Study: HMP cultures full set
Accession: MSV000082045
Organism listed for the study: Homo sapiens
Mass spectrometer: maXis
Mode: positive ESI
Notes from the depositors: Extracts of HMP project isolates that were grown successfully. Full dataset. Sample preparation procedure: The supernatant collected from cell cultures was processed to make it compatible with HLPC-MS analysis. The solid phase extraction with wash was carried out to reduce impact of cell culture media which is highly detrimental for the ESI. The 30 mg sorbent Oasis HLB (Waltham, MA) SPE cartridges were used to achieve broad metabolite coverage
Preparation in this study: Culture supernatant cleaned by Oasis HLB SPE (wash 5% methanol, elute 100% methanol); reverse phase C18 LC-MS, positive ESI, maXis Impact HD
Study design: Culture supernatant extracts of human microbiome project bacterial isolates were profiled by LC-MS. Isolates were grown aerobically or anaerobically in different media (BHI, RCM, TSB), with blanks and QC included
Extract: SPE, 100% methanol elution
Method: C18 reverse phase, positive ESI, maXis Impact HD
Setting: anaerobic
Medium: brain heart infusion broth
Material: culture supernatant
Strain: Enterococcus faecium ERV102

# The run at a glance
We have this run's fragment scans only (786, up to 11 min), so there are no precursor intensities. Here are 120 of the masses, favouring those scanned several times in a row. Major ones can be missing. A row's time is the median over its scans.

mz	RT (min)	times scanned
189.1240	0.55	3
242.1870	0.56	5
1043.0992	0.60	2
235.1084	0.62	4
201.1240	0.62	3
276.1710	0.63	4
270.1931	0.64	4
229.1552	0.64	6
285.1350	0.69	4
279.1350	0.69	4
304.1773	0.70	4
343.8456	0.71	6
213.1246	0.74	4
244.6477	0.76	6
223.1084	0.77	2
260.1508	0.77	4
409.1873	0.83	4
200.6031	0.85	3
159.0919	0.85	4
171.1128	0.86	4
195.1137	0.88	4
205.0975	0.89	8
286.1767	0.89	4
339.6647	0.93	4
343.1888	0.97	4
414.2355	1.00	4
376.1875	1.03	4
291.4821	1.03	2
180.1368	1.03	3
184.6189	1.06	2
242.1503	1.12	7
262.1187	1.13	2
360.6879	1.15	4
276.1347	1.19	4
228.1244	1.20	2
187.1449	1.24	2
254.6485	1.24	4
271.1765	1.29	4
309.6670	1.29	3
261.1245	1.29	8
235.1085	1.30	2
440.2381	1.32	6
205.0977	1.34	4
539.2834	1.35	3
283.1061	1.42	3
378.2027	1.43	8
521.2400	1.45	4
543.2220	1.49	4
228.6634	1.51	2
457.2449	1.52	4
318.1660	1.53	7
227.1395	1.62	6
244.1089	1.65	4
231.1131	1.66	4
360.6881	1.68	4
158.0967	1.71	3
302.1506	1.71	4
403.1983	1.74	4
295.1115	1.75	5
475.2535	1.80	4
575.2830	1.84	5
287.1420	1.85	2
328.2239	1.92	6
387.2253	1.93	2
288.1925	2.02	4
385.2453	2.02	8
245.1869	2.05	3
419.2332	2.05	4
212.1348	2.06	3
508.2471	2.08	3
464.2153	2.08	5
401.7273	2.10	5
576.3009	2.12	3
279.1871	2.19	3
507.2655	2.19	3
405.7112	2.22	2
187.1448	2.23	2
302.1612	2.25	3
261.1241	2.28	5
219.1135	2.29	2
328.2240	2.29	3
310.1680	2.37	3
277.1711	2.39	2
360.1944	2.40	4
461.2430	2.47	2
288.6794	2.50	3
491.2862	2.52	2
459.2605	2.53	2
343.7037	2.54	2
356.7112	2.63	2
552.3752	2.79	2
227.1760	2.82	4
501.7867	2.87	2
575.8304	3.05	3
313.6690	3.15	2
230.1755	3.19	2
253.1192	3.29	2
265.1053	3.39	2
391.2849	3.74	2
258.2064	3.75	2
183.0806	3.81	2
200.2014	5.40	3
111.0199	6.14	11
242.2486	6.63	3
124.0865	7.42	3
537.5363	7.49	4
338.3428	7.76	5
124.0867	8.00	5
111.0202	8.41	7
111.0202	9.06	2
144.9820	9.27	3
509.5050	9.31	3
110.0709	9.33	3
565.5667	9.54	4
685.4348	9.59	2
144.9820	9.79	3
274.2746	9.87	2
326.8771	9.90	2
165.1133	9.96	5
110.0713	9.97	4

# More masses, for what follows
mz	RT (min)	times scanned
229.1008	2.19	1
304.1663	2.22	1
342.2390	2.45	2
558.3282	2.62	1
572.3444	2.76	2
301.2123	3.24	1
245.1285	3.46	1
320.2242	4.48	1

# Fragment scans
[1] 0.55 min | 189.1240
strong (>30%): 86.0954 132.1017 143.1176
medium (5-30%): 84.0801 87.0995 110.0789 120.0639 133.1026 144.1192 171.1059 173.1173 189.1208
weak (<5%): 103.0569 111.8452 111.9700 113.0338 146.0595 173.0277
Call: [M+H]+ of Gly-Leu (C8H16N2O3); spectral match. CC(C)CC(NC(=O)CN)C(=O)O Isomers are not excluded.
Peak assignments: m/z 143.1176 C7H15N2O+ (loss of CH2O2); m/z 132.1017 C6H14NO2+ (loss of C2H3NO); m/z 86.0954 C5H12N+

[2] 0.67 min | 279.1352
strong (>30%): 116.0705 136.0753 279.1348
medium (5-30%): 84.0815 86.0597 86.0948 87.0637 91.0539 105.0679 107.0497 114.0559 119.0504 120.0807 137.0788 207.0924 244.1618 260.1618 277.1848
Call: C14H18N2O4, [M+H]+: tyrosyl-proline or an isomer (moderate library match). NC(Cc1ccc(O)cc1)C(=O)N1CCCC1C(=O)O.
Peak assignments: m/z 279.1348 precursor; m/z 136.0753 C8H10NO+; m/z 116.0705 C5H10NO2+; m/z 114.0559 C5H8NO2+; m/z 91.0539 C7H7+; m/z 84.0815 C5H10N+

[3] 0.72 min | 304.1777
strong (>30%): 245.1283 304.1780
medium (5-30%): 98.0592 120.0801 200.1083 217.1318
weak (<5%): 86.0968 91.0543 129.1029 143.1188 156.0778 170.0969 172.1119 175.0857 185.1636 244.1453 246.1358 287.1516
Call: Likely N=C(N)NCCCC1NC(=O)C(Cc2ccccc2)NC1=O or a close isomer (C15H21N5O2, [M+H]+). Class: Carboxylic acids and derivatives.
Peak assignments: m/z 304.1780 precursor; m/z 287.1516 C15H19N4O2+ (loss of NH3); m/z 246.1358 C12H16N5O+ (loss of C3H6O); m/z 245.1283 C14H17N2O2+ (loss of CH5N3); m/z 244.1453 C14H18N3O+ (loss of CH4N2O); m/z 200.1083 C13H14NO+; m/z 175.0857 C10H11N2O+; m/z 172.1119 C12H14N+; m/z 170.0969 C12H12N+; m/z 156.0778 C6H10N3O2+; m/z 143.1188 C7H15N2O+; m/z 129.1029 C6H13N2O+; m/z 98.0592 C5H8NO+; m/z 91.0543 C7H7+; m/z 86.0968 C5H12N+

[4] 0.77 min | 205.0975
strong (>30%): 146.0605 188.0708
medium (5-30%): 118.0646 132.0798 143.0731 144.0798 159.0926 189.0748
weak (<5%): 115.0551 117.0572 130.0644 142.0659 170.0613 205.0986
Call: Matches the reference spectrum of Tryptophan. Formula C11H12N2O2, ion [M+H]+, structure NC(Cc1c[nH]c2ccccc12)C(=O)O. The isomer O=C(O)CNCc1c[nH]c2ccccc12 fits about as well.
Peak assignments: m/z 205.0986 precursor; m/z 188.0708 C11H10NO2+ (loss of NH3); m/z 170.0613 C11H8NO+ (loss of H2O + NH3); m/z 159.0926 C10H11N2+ (loss of CH2O2); m/z 146.0605 C9H8NO+ (loss of C2H5NO); m/z 144.0798 C10H10N+ (loss of CH3NO2); m/z 142.0659 C10H8N+ (loss of CH5NO2); m/z 132.0798 C9H10N+ (loss of C2H3NO2); m/z 130.0644 C9H8N+ (loss of C2H5NO2); m/z 118.0646 C8H8N+ (loss of C3H5NO2); m/z 115.0551 C9H7+ (loss of C2H6N2O2)

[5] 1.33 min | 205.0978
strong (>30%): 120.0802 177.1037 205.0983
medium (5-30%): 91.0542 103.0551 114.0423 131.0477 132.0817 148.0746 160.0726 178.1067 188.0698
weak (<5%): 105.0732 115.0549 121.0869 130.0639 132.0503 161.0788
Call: [M+H]+ of C11H12N2O2; a weak lead is O=C1CNC(=O)C(Cc2ccccc2)N1 or something close to it.
Peak assignments: m/z 205.0983 precursor; m/z 188.0698 C11H10NO2+ (loss of NH3); m/z 148.0746 C9H10NO+ (loss of C2H3NO); m/z 132.0817 C9H10N+ (loss of C2H3NO2); m/z 103.0551 C8H7+; m/z 91.0542 C7H7+

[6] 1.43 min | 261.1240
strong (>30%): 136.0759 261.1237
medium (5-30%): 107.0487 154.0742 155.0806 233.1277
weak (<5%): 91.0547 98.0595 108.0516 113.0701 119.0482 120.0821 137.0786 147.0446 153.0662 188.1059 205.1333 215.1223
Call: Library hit: cyclo(tyrosyl-prolyl); C14H16N2O3; [M+H]+; O=C1C(Cc2ccc(O)cc2)N=C(O)C2CCCN12.
Peak assignments: m/z 261.1237 precursor; m/z 233.1277 C13H17N2O2+ (loss of CO); m/z 188.1059 C12H14NO+ (loss of C2H3NO2); m/z 155.0806 C7H11N2O2+; m/z 154.0742 C7H10N2O2+•; m/z 153.0662 C7H9N2O2+; m/z 147.0446 C9H7O2+; m/z 136.0759 C8H10NO+ tyrosine immonium; m/z 119.0482 C8H7O+; m/z 113.0701 C5H9N2O+; m/z 107.0487 C7H7O+ hydroxybenzyl; m/z 98.0595 C5H8NO+; m/z 91.0547 C7H7+ benzyl/tropylium

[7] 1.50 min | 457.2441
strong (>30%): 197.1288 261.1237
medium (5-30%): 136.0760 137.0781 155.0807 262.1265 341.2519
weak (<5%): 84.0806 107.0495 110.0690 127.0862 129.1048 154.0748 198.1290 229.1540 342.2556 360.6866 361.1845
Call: [M+H]+ of C24H32N4O5; a weak lead is Mabetailiamide, CC(C)C1NC(=O)C2CCCN2C(=O)C(Cc2ccc(O)cc2)NC(=O)C2CCCN2C1=O or something close to it. Class: Carboxylic acids and derivatives.
Peak assignments: m/z 261.1237 C14H17N2O3+; m/z 197.1288 C10H17N2O2+; m/z 155.0807 C7H11N2O2+; m/z 136.0760 C8H10NO+; m/z 107.0495 C7H7O+

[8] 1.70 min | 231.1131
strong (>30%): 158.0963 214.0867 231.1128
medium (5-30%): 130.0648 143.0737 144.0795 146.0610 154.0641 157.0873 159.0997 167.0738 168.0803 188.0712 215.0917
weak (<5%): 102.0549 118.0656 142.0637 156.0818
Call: C13H14N2O2, seen as [M+H]+. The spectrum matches Tetrahydroharman-3-carboxylic acid, CC1NC(C(=O)O)Cc2c1[nH]c1ccccc21 (MSI level 2).
Peak assignments: m/z 231.1128 precursor; m/z 214.0867 C13H12NO2+ (loss of NH3); m/z 188.0712 C11H10NO2+ (loss of C2H5N); m/z 168.0803 C12H10N+ (loss of CH5NO2); m/z 158.0963 C11H12N+ (loss of C2H3NO2); m/z 156.0818 C11H10N+ (loss of C2H5NO2); m/z 154.0641 C11H8N+ (loss of C2H7NO2); m/z 146.0610 C9H8NO+ (loss of C4H7NO); m/z 144.0795 C10H10N+ (loss of C3H5NO2); m/z 143.0737 C10H9N+•; m/z 130.0648 C9H8N+ indolylmethyl (quinolinium); m/z 118.0656 C8H8N+; m/z 102.0549 C4H8NO2+

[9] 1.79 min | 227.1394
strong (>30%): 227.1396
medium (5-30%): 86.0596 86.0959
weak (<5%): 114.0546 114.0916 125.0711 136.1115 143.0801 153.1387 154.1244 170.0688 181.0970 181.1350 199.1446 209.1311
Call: cyclo(L-Leu-L-4-Hyp), C11H18N2O3, [M+H]+, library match (level 2). SMILES C(C)(C)CC1NC(=O)C2CC(O)CN2C1=O Isomers are not excluded.
Peak assignments: m/z 227.1396 precursor; m/z 199.1446 C10H19N2O2+ (loss of CO); m/z 153.1387 C9H17N2+ (loss of C2H2O3); m/z 136.1115 C9H14N+ (loss of C2H5NO3); m/z 114.0916 C6H12NO+; m/z 114.0546 C5H8NO2+; m/z 86.0959 C5H12N+; m/z 86.0596 C4H8NO+

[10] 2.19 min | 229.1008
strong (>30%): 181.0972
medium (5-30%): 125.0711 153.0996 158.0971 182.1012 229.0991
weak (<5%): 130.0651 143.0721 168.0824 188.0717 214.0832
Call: [M+H]+ of C10H16N2O2S; a weak lead is cyclo(methionylpropyl), CSCCC1NC(=O)C2CCCN2C1=O or something close to it.
Peak assignments: m/z 229.0991 precursor; m/z 181.0972 C9H13N2O2+ (loss of CH4S); m/z 125.0711 C6H9N2O+

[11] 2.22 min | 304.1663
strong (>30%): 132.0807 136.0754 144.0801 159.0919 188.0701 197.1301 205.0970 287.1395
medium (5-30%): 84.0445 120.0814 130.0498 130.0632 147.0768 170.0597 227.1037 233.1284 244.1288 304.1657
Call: [M+H]+ of C16H21N3O3; a weak lead is Val-trp, CC(C)C(N)C(=O)NC(Cc1c[nH]c2ccccc12)C(=O)O or something close to it.
Peak assignments: m/z 304.1657 precursor; m/z 287.1395 C16H19N2O3+ (loss of NH3); m/z 233.1284 C13H17N2O2+ (loss of C3H5NO); m/z 227.1037 C13H13N3O+•; m/z 205.0970 C11H13N2O2+ (loss of C5H9NO); m/z 188.0701 C11H10NO2+; m/z 170.0597 C11H8NO+; m/z 159.0919 C10H11N2+; m/z 147.0768 C5H11N2O3+; m/z 144.0801 C10H10N+; m/z 136.0754 C8H10NO+; m/z 132.0807 C9H10N+; m/z 130.0498 C5H8NO3+; m/z 84.0445 C4H6NO+
Candidates for C16H21N3O3 [M+H]+, with the chance of each: Val-trp, CC(C)C(N)C(=O)NC(Cc1c[nH]c2ccccc12)C(=O)O 0.19; tryptophylvaline, CC(C)C(NC(=O)C(N)Cc1c[nH]c2ccccc12)C(=O)O 0.17; other 0.64

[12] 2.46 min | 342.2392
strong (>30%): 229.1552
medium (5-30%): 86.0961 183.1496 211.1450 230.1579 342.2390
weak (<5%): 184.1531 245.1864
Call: C17H31N3O4, seen as [M+H]+. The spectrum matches diprotin A, CCC(C)C(N)C(=O)N1CCCC1C(=O)NC(C(=O)O)C(C)CC (MSI level 2). Regioisomers cannot be ruled out by MS2.
Peak assignments: m/z 342.2390 precursor; m/z 229.1552 C11H21N2O3+; m/z 211.1450 C11H19N2O2+; m/z 183.1496 C10H19N2O+; m/z 86.0961 C5H12N+

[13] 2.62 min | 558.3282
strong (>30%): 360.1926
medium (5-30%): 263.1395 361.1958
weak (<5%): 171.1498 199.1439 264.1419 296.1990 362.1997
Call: Likely CC(C)C(N)C(=O)NC(C(=O)N1CCCC1C(=O)N1CCCC1C(=O)NC(Cc1ccccc1)C(=O)O)C(C)C or a close isomer (C29H43N5O6, [M+H]+). Class: Polypeptides.
Peak assignments: m/z 360.1926 C19H26N3O4+; m/z 263.1395 C14H19N2O3+

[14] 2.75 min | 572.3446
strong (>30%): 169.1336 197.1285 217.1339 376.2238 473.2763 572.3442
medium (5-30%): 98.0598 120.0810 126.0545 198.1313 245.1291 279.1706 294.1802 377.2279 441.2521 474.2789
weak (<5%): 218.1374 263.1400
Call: [M+H]+ of C30H45N5O6; a weak lead is CC(C)CC(NC(=O)C(Cc1ccccc1)NC(=O)C1CCCN1C(=O)C1CCCN1C(=O)C(N)C(C)C)C(=O)O or something close to it. Class: Polypeptides.
Peak assignments: m/z 572.3442 precursor; m/z 473.2763 C25H37N4O5+ (loss of C5H9NO); m/z 376.2238 C20H30N3O4+; m/z 294.1802 C15H24N3O3+; m/z 279.1706 C15H23N2O3+; m/z 263.1400 C14H19N2O3+; m/z 245.1291 C14H17N2O2+; m/z 217.1339 C13H17N2O+; m/z 197.1285 C10H17N2O2+; m/z 169.1336 C9H17N2O+; m/z 126.0545 C6H8NO2+; m/z 98.0598 C5H8NO+

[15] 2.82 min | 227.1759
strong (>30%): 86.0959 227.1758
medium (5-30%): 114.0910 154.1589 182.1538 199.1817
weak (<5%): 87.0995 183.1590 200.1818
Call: [M+H]+ of C12H22N2O2; a weak lead is Cyclo(L-leucyl-leucyl), CC(C)CC1NC(=O)C(CC(C)C)NC1=O or something close to it. Class: Carboxylic acids and derivatives.
Peak assignments: m/z 227.1758 precursor; m/z 199.1817 C11H23N2O+ (loss of CO); m/z 182.1538 C11H20NO+ (loss of CH3NO); m/z 154.1589 C10H20N+ (loss of C2H3NO2); m/z 114.0910 C6H12NO+; m/z 86.0959 C5H12N+

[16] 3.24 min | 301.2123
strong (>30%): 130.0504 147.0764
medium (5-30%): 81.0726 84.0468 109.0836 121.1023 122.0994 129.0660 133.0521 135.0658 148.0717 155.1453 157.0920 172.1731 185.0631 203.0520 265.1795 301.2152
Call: Likely Gln-C10:0, CCCCCCCCCC(=O)NC(CCC(N)=O)C(=O)O or a close isomer (C15H28N2O4, [M+H]+).
Peak assignments: m/z 301.2152 precursor; m/z 147.0764 C5H11N2O3+; m/z 135.0658 C5H11O4+; m/z 133.0521 C8H7NO+•; m/z 130.0504 C5H8NO3+; m/z 129.0660 C5H9N2O2+; m/z 121.1023 C9H13+
Candidates for C15H28N2O4 [M+H]+, with the chance of each: Gln-C10:0, CCCCCCCCCC(=O)NC(CCC(N)=O)C(=O)O 0.22; other 0.78

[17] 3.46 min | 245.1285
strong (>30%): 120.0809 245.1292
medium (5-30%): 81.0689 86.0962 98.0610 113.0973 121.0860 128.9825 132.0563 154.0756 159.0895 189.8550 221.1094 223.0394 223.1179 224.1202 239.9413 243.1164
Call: [M+H]+ of C14H16N2O2; a weak lead is cyclo(L-Phe-D-Pro), O=C1NC(Cc2ccccc2)C(=O)N2CCCC12 or something close to it.

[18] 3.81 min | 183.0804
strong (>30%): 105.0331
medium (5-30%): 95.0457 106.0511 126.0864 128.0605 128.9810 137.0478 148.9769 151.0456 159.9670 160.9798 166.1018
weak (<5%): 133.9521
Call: [M+H]+ of C13H10O; a weak lead is Benzophenone, O=C(c1ccccc1)c1ccccc1 or something close to it. Class: Benzene and substituted derivatives.
Peak assignments: m/z 105.0331 C7H5O+ (loss of C6H6)
Candidates for C13H10O [M+H]+, with the chance of each: Benzophenone, O=C(c1ccccc1)c1ccccc1 0.39; other 0.61

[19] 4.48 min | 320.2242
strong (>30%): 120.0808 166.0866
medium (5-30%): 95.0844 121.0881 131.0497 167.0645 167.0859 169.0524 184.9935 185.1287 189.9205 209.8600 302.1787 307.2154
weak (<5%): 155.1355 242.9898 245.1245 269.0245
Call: Tentative: Phe-C10:0 (C19H29NO3, [M+H]+), CCCCCCCCCC(=O)NC(Cc1ccccc1)C(=O)O, or a close isomer.
Peak assignments: m/z 167.0859 C13H11+; m/z 166.0866 C9H12NO2+; m/z 131.0497 C9H7O+; m/z 121.0881 C8H11N+•; m/z 95.0844 C7H11+

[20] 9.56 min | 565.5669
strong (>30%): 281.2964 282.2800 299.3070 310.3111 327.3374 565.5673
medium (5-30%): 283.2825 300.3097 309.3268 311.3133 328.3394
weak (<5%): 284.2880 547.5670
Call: Likely N-[2-(hexadecanoylamino)ethyl]octadecanamide, CCCCCCCCCCCCCCCCCC(=O)NCCNC(=O)CCCCCCCCCCCCCCC or a close isomer (C36H72N2O2, [M+H]+). Class: Fatty Acyls.
Peak assignments: m/z 565.5673 precursor; m/z 327.3374 C20H43N2O+; m/z 310.3111 C20H40NO+; m/z 309.3268 C20H41N2+; m/z 299.3070 C18H39N2O+; m/z 282.2800 C18H36NO+; m/z 281.2964 C18H37N2+

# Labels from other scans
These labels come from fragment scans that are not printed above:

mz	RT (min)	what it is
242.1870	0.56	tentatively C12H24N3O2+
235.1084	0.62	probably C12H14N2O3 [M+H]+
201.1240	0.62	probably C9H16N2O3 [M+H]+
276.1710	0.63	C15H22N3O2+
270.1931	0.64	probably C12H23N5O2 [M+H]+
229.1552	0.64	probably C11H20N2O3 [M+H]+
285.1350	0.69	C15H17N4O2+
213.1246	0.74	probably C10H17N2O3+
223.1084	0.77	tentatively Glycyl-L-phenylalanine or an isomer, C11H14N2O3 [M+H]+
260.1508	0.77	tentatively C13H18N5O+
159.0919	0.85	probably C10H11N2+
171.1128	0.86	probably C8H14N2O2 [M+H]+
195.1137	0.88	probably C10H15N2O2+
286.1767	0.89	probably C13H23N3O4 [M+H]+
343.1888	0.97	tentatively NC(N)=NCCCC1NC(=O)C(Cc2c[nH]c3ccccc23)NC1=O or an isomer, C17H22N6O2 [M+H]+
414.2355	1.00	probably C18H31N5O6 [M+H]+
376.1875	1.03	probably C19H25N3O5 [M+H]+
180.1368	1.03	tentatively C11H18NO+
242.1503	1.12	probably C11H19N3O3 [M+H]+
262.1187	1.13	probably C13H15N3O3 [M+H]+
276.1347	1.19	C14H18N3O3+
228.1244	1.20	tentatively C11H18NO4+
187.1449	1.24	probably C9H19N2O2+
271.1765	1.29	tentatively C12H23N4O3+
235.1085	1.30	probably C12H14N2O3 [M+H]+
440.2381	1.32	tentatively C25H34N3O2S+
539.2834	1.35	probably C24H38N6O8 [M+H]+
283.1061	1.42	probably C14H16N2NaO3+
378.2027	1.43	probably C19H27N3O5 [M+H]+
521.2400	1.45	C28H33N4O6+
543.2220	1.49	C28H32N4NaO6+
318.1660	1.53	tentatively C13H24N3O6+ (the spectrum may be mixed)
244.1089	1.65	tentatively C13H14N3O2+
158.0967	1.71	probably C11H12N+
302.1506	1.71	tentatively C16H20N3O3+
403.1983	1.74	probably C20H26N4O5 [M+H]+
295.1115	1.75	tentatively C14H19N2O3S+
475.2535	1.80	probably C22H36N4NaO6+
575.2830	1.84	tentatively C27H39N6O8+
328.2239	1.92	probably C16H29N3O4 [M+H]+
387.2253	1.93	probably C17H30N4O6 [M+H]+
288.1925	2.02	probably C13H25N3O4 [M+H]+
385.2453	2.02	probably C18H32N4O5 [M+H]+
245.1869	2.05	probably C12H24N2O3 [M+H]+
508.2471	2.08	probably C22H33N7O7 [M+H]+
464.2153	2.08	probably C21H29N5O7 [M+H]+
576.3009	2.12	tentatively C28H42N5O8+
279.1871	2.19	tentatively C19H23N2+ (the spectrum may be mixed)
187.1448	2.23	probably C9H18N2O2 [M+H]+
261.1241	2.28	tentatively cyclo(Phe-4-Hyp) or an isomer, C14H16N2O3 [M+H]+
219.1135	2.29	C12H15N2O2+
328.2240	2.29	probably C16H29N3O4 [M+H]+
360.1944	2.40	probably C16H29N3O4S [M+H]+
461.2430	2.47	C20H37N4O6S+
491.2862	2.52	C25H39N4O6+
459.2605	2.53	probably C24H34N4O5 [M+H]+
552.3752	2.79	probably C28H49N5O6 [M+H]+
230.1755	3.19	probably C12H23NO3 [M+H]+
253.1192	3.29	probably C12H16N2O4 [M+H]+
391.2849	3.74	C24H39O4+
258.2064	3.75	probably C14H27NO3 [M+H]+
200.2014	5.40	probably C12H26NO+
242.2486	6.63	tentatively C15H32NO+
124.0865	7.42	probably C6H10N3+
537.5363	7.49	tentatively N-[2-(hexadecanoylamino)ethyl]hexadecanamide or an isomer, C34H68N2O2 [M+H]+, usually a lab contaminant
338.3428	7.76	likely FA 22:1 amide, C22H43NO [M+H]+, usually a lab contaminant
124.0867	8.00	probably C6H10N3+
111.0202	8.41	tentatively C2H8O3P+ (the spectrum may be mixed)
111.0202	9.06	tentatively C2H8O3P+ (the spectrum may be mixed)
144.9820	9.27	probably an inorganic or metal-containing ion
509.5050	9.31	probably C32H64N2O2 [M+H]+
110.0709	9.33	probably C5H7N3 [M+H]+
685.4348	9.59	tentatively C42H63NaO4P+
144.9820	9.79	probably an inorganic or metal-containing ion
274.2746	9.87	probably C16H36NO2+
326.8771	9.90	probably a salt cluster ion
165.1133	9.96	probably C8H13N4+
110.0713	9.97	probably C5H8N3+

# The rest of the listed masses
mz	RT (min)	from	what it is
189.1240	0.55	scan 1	putatively Gly-Leu or an isomer, C8H16N2O3 [M+H]+
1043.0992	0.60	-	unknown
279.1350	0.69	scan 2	tentatively tyrosyl-proline or an isomer, C14H18N2O4 [M+H]+
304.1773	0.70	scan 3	likely N=C(N)NCCCC1NC(=O)C(Cc2ccccc2)NC1=O or an isomer, C15H21N5O2 [M+H]+
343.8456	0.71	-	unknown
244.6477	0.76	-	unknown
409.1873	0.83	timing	probably [2M+H]+ of the molecule that gives 205.0975 (putatively Tryptophan or an isomer)
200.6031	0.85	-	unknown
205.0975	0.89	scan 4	putatively Tryptophan or an isomer, C11H12N2O2 [M+H]+
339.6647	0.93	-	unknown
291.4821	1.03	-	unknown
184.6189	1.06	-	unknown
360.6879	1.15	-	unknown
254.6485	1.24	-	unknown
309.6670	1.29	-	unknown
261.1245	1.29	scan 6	putatively cyclo(tyrosyl-prolyl), C14H16N2O3 [M+H]+
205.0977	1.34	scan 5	tentatively O=C1CNC(=O)C(Cc2ccccc2)N1 or an isomer, C11H12N2O2 [M+H]+
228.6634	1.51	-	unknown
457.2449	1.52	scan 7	tentatively Mabetailiamide or an isomer, C24H32N4O5 [M+H]+
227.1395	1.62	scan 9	putatively cyclo(L-Leu-L-4-Hyp) or an isomer, C11H18N2O3 [M+H]+
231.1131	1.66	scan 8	putatively Tetrahydroharman-3-carboxylic acid, C13H14N2O2 [M+H]+
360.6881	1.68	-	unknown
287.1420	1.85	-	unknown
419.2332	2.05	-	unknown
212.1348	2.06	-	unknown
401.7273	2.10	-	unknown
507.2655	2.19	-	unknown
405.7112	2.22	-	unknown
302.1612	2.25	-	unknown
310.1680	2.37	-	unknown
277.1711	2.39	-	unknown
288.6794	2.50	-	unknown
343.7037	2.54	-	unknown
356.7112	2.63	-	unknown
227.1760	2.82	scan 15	tentatively Cyclo(L-leucyl-leucyl) or an isomer, C12H22N2O2 [M+H]+
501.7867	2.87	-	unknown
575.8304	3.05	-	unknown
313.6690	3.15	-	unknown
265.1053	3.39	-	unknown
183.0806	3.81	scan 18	tentatively Benzophenone or an isomer, C13H10O [M+H]+, usually a lab contaminant
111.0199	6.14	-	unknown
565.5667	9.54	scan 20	likely N-[2-(hexadecanoylamino)ethyl]octadecanamide or an isomer, C36H72N2O2 [M+H]+, usually a lab contaminant
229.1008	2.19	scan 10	tentatively cyclo(methionylpropyl) or an isomer, C10H16N2O2S [M+H]+
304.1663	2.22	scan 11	tentatively Val-trp or an isomer, C16H21N3O3 [M+H]+
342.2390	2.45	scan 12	putatively diprotin A or an isomer, C17H31N3O4 [M+H]+
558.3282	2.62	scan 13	likely CC(C)C(N)C(=O)NC(C(=O)N1CCCC1C(=O)N1CCCC1C(=O)NC(Cc1ccccc1)C(=O)O)C(C)C or an isomer, C29H43N5O6 [M+H]+
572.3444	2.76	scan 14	tentatively CC(C)CC(NC(=O)C(Cc1ccccc1)NC(=O)C1CCCN1C(=O)C1CCCN1C(=O)C(N)C(C)C)C(=O)O or an isomer, C30H45N5O6 [M+H]+
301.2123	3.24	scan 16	likely Gln-C10:0 or an isomer, C15H28N2O4 [M+H]+
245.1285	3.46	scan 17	tentatively cyclo(L-Phe-D-Pro) or an isomer, C14H16N2O2 [M+H]+
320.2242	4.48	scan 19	tentatively Phe-C10:0 or an isomer, C19H29NO3 [M+H]+

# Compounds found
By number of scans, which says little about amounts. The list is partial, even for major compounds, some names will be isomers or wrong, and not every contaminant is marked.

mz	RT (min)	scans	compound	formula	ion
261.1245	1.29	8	putatively cyclo(tyrosyl-prolyl)	C14H16N2O3	[M+H]+
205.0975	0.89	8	putatively Tryptophan or an isomer	C11H12N2O2	[M+H]+
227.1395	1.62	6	putatively cyclo(L-Leu-L-4-Hyp) or an isomer	C11H18N2O3	[M+H]+
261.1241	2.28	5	tentatively cyclo(Phe-4-Hyp) or an isomer	C14H16N2O3	[M+H]+
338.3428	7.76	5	likely FA 22:1 amide, usually a lab contaminant	C22H43NO	[M+H]+
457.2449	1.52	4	tentatively Mabetailiamide or an isomer	C24H32N4O5	[M+H]+
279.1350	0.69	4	tentatively tyrosyl-proline or an isomer	C14H18N2O4	[M+H]+
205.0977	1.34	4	tentatively O=C1CNC(=O)C(Cc2ccccc2)N1 or an isomer	C11H12N2O2	[M+H]+
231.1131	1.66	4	putatively Tetrahydroharman-3-carboxylic acid	C13H14N2O2	[M+H]+
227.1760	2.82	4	tentatively Cyclo(L-leucyl-leucyl) or an isomer	C12H22N2O2	[M+H]+
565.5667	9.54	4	likely N-[2-(hexadecanoylamino)ethyl]octadecanamide or an isomer, usually a lab contaminant	C36H72N2O2	[M+H]+
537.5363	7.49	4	tentatively N-[2-(hexadecanoylamino)ethyl]hexadecanamide or an isomer, usually a lab contaminant	C34H68N2O2	[M+H]+
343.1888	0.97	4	tentatively NC(N)=NCCCC1NC(=O)C(Cc2c[nH]c3ccccc23)NC1=O or an isomer	C17H22N6O2	[M+H]+
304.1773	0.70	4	likely N=C(N)NCCCC1NC(=O)C(Cc2ccccc2)NC1=O or an isomer	C15H21N5O2	[M+H]+
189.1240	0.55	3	putatively Gly-Leu or an isomer	C8H16N2O3	[M+H]+
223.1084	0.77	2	tentatively Glycyl-L-phenylalanine or an isomer	C11H14N2O3	[M+H]+
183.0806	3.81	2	tentatively Benzophenone or an isomer, usually a lab contaminant	C13H10O	[M+H]+
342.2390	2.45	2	putatively diprotin A or an isomer	C17H31N3O4	[M+H]+
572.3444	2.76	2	tentatively CC(C)CC(NC(=O)C(Cc1ccccc1)NC(=O)C1CCCN1C(=O)C1CCCN1C(=O)C(N)C(C)C)C(=O)O or an isomer	C30H45N5O6	[M+H]+
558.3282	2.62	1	likely CC(C)C(N)C(=O)NC(C(=O)N1CCCC1C(=O)N1CCCC1C(=O)NC(Cc1ccccc1)C(=O)O)C(C)C or an isomer	C29H43N5O6	[M+H]+
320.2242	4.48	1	tentatively Phe-C10:0 or an isomer	C19H29NO3	[M+H]+
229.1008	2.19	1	tentatively cyclo(methionylpropyl) or an isomer	C10H16N2O2S	[M+H]+
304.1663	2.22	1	tentatively Val-trp or an isomer	C16H21N3O3	[M+H]+
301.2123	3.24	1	likely Gln-C10:0 or an isomer	C15H28N2O4	[M+H]+
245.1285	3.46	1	tentatively cyclo(L-Phe-D-Pro) or an isomer	C14H16N2O2	[M+H]+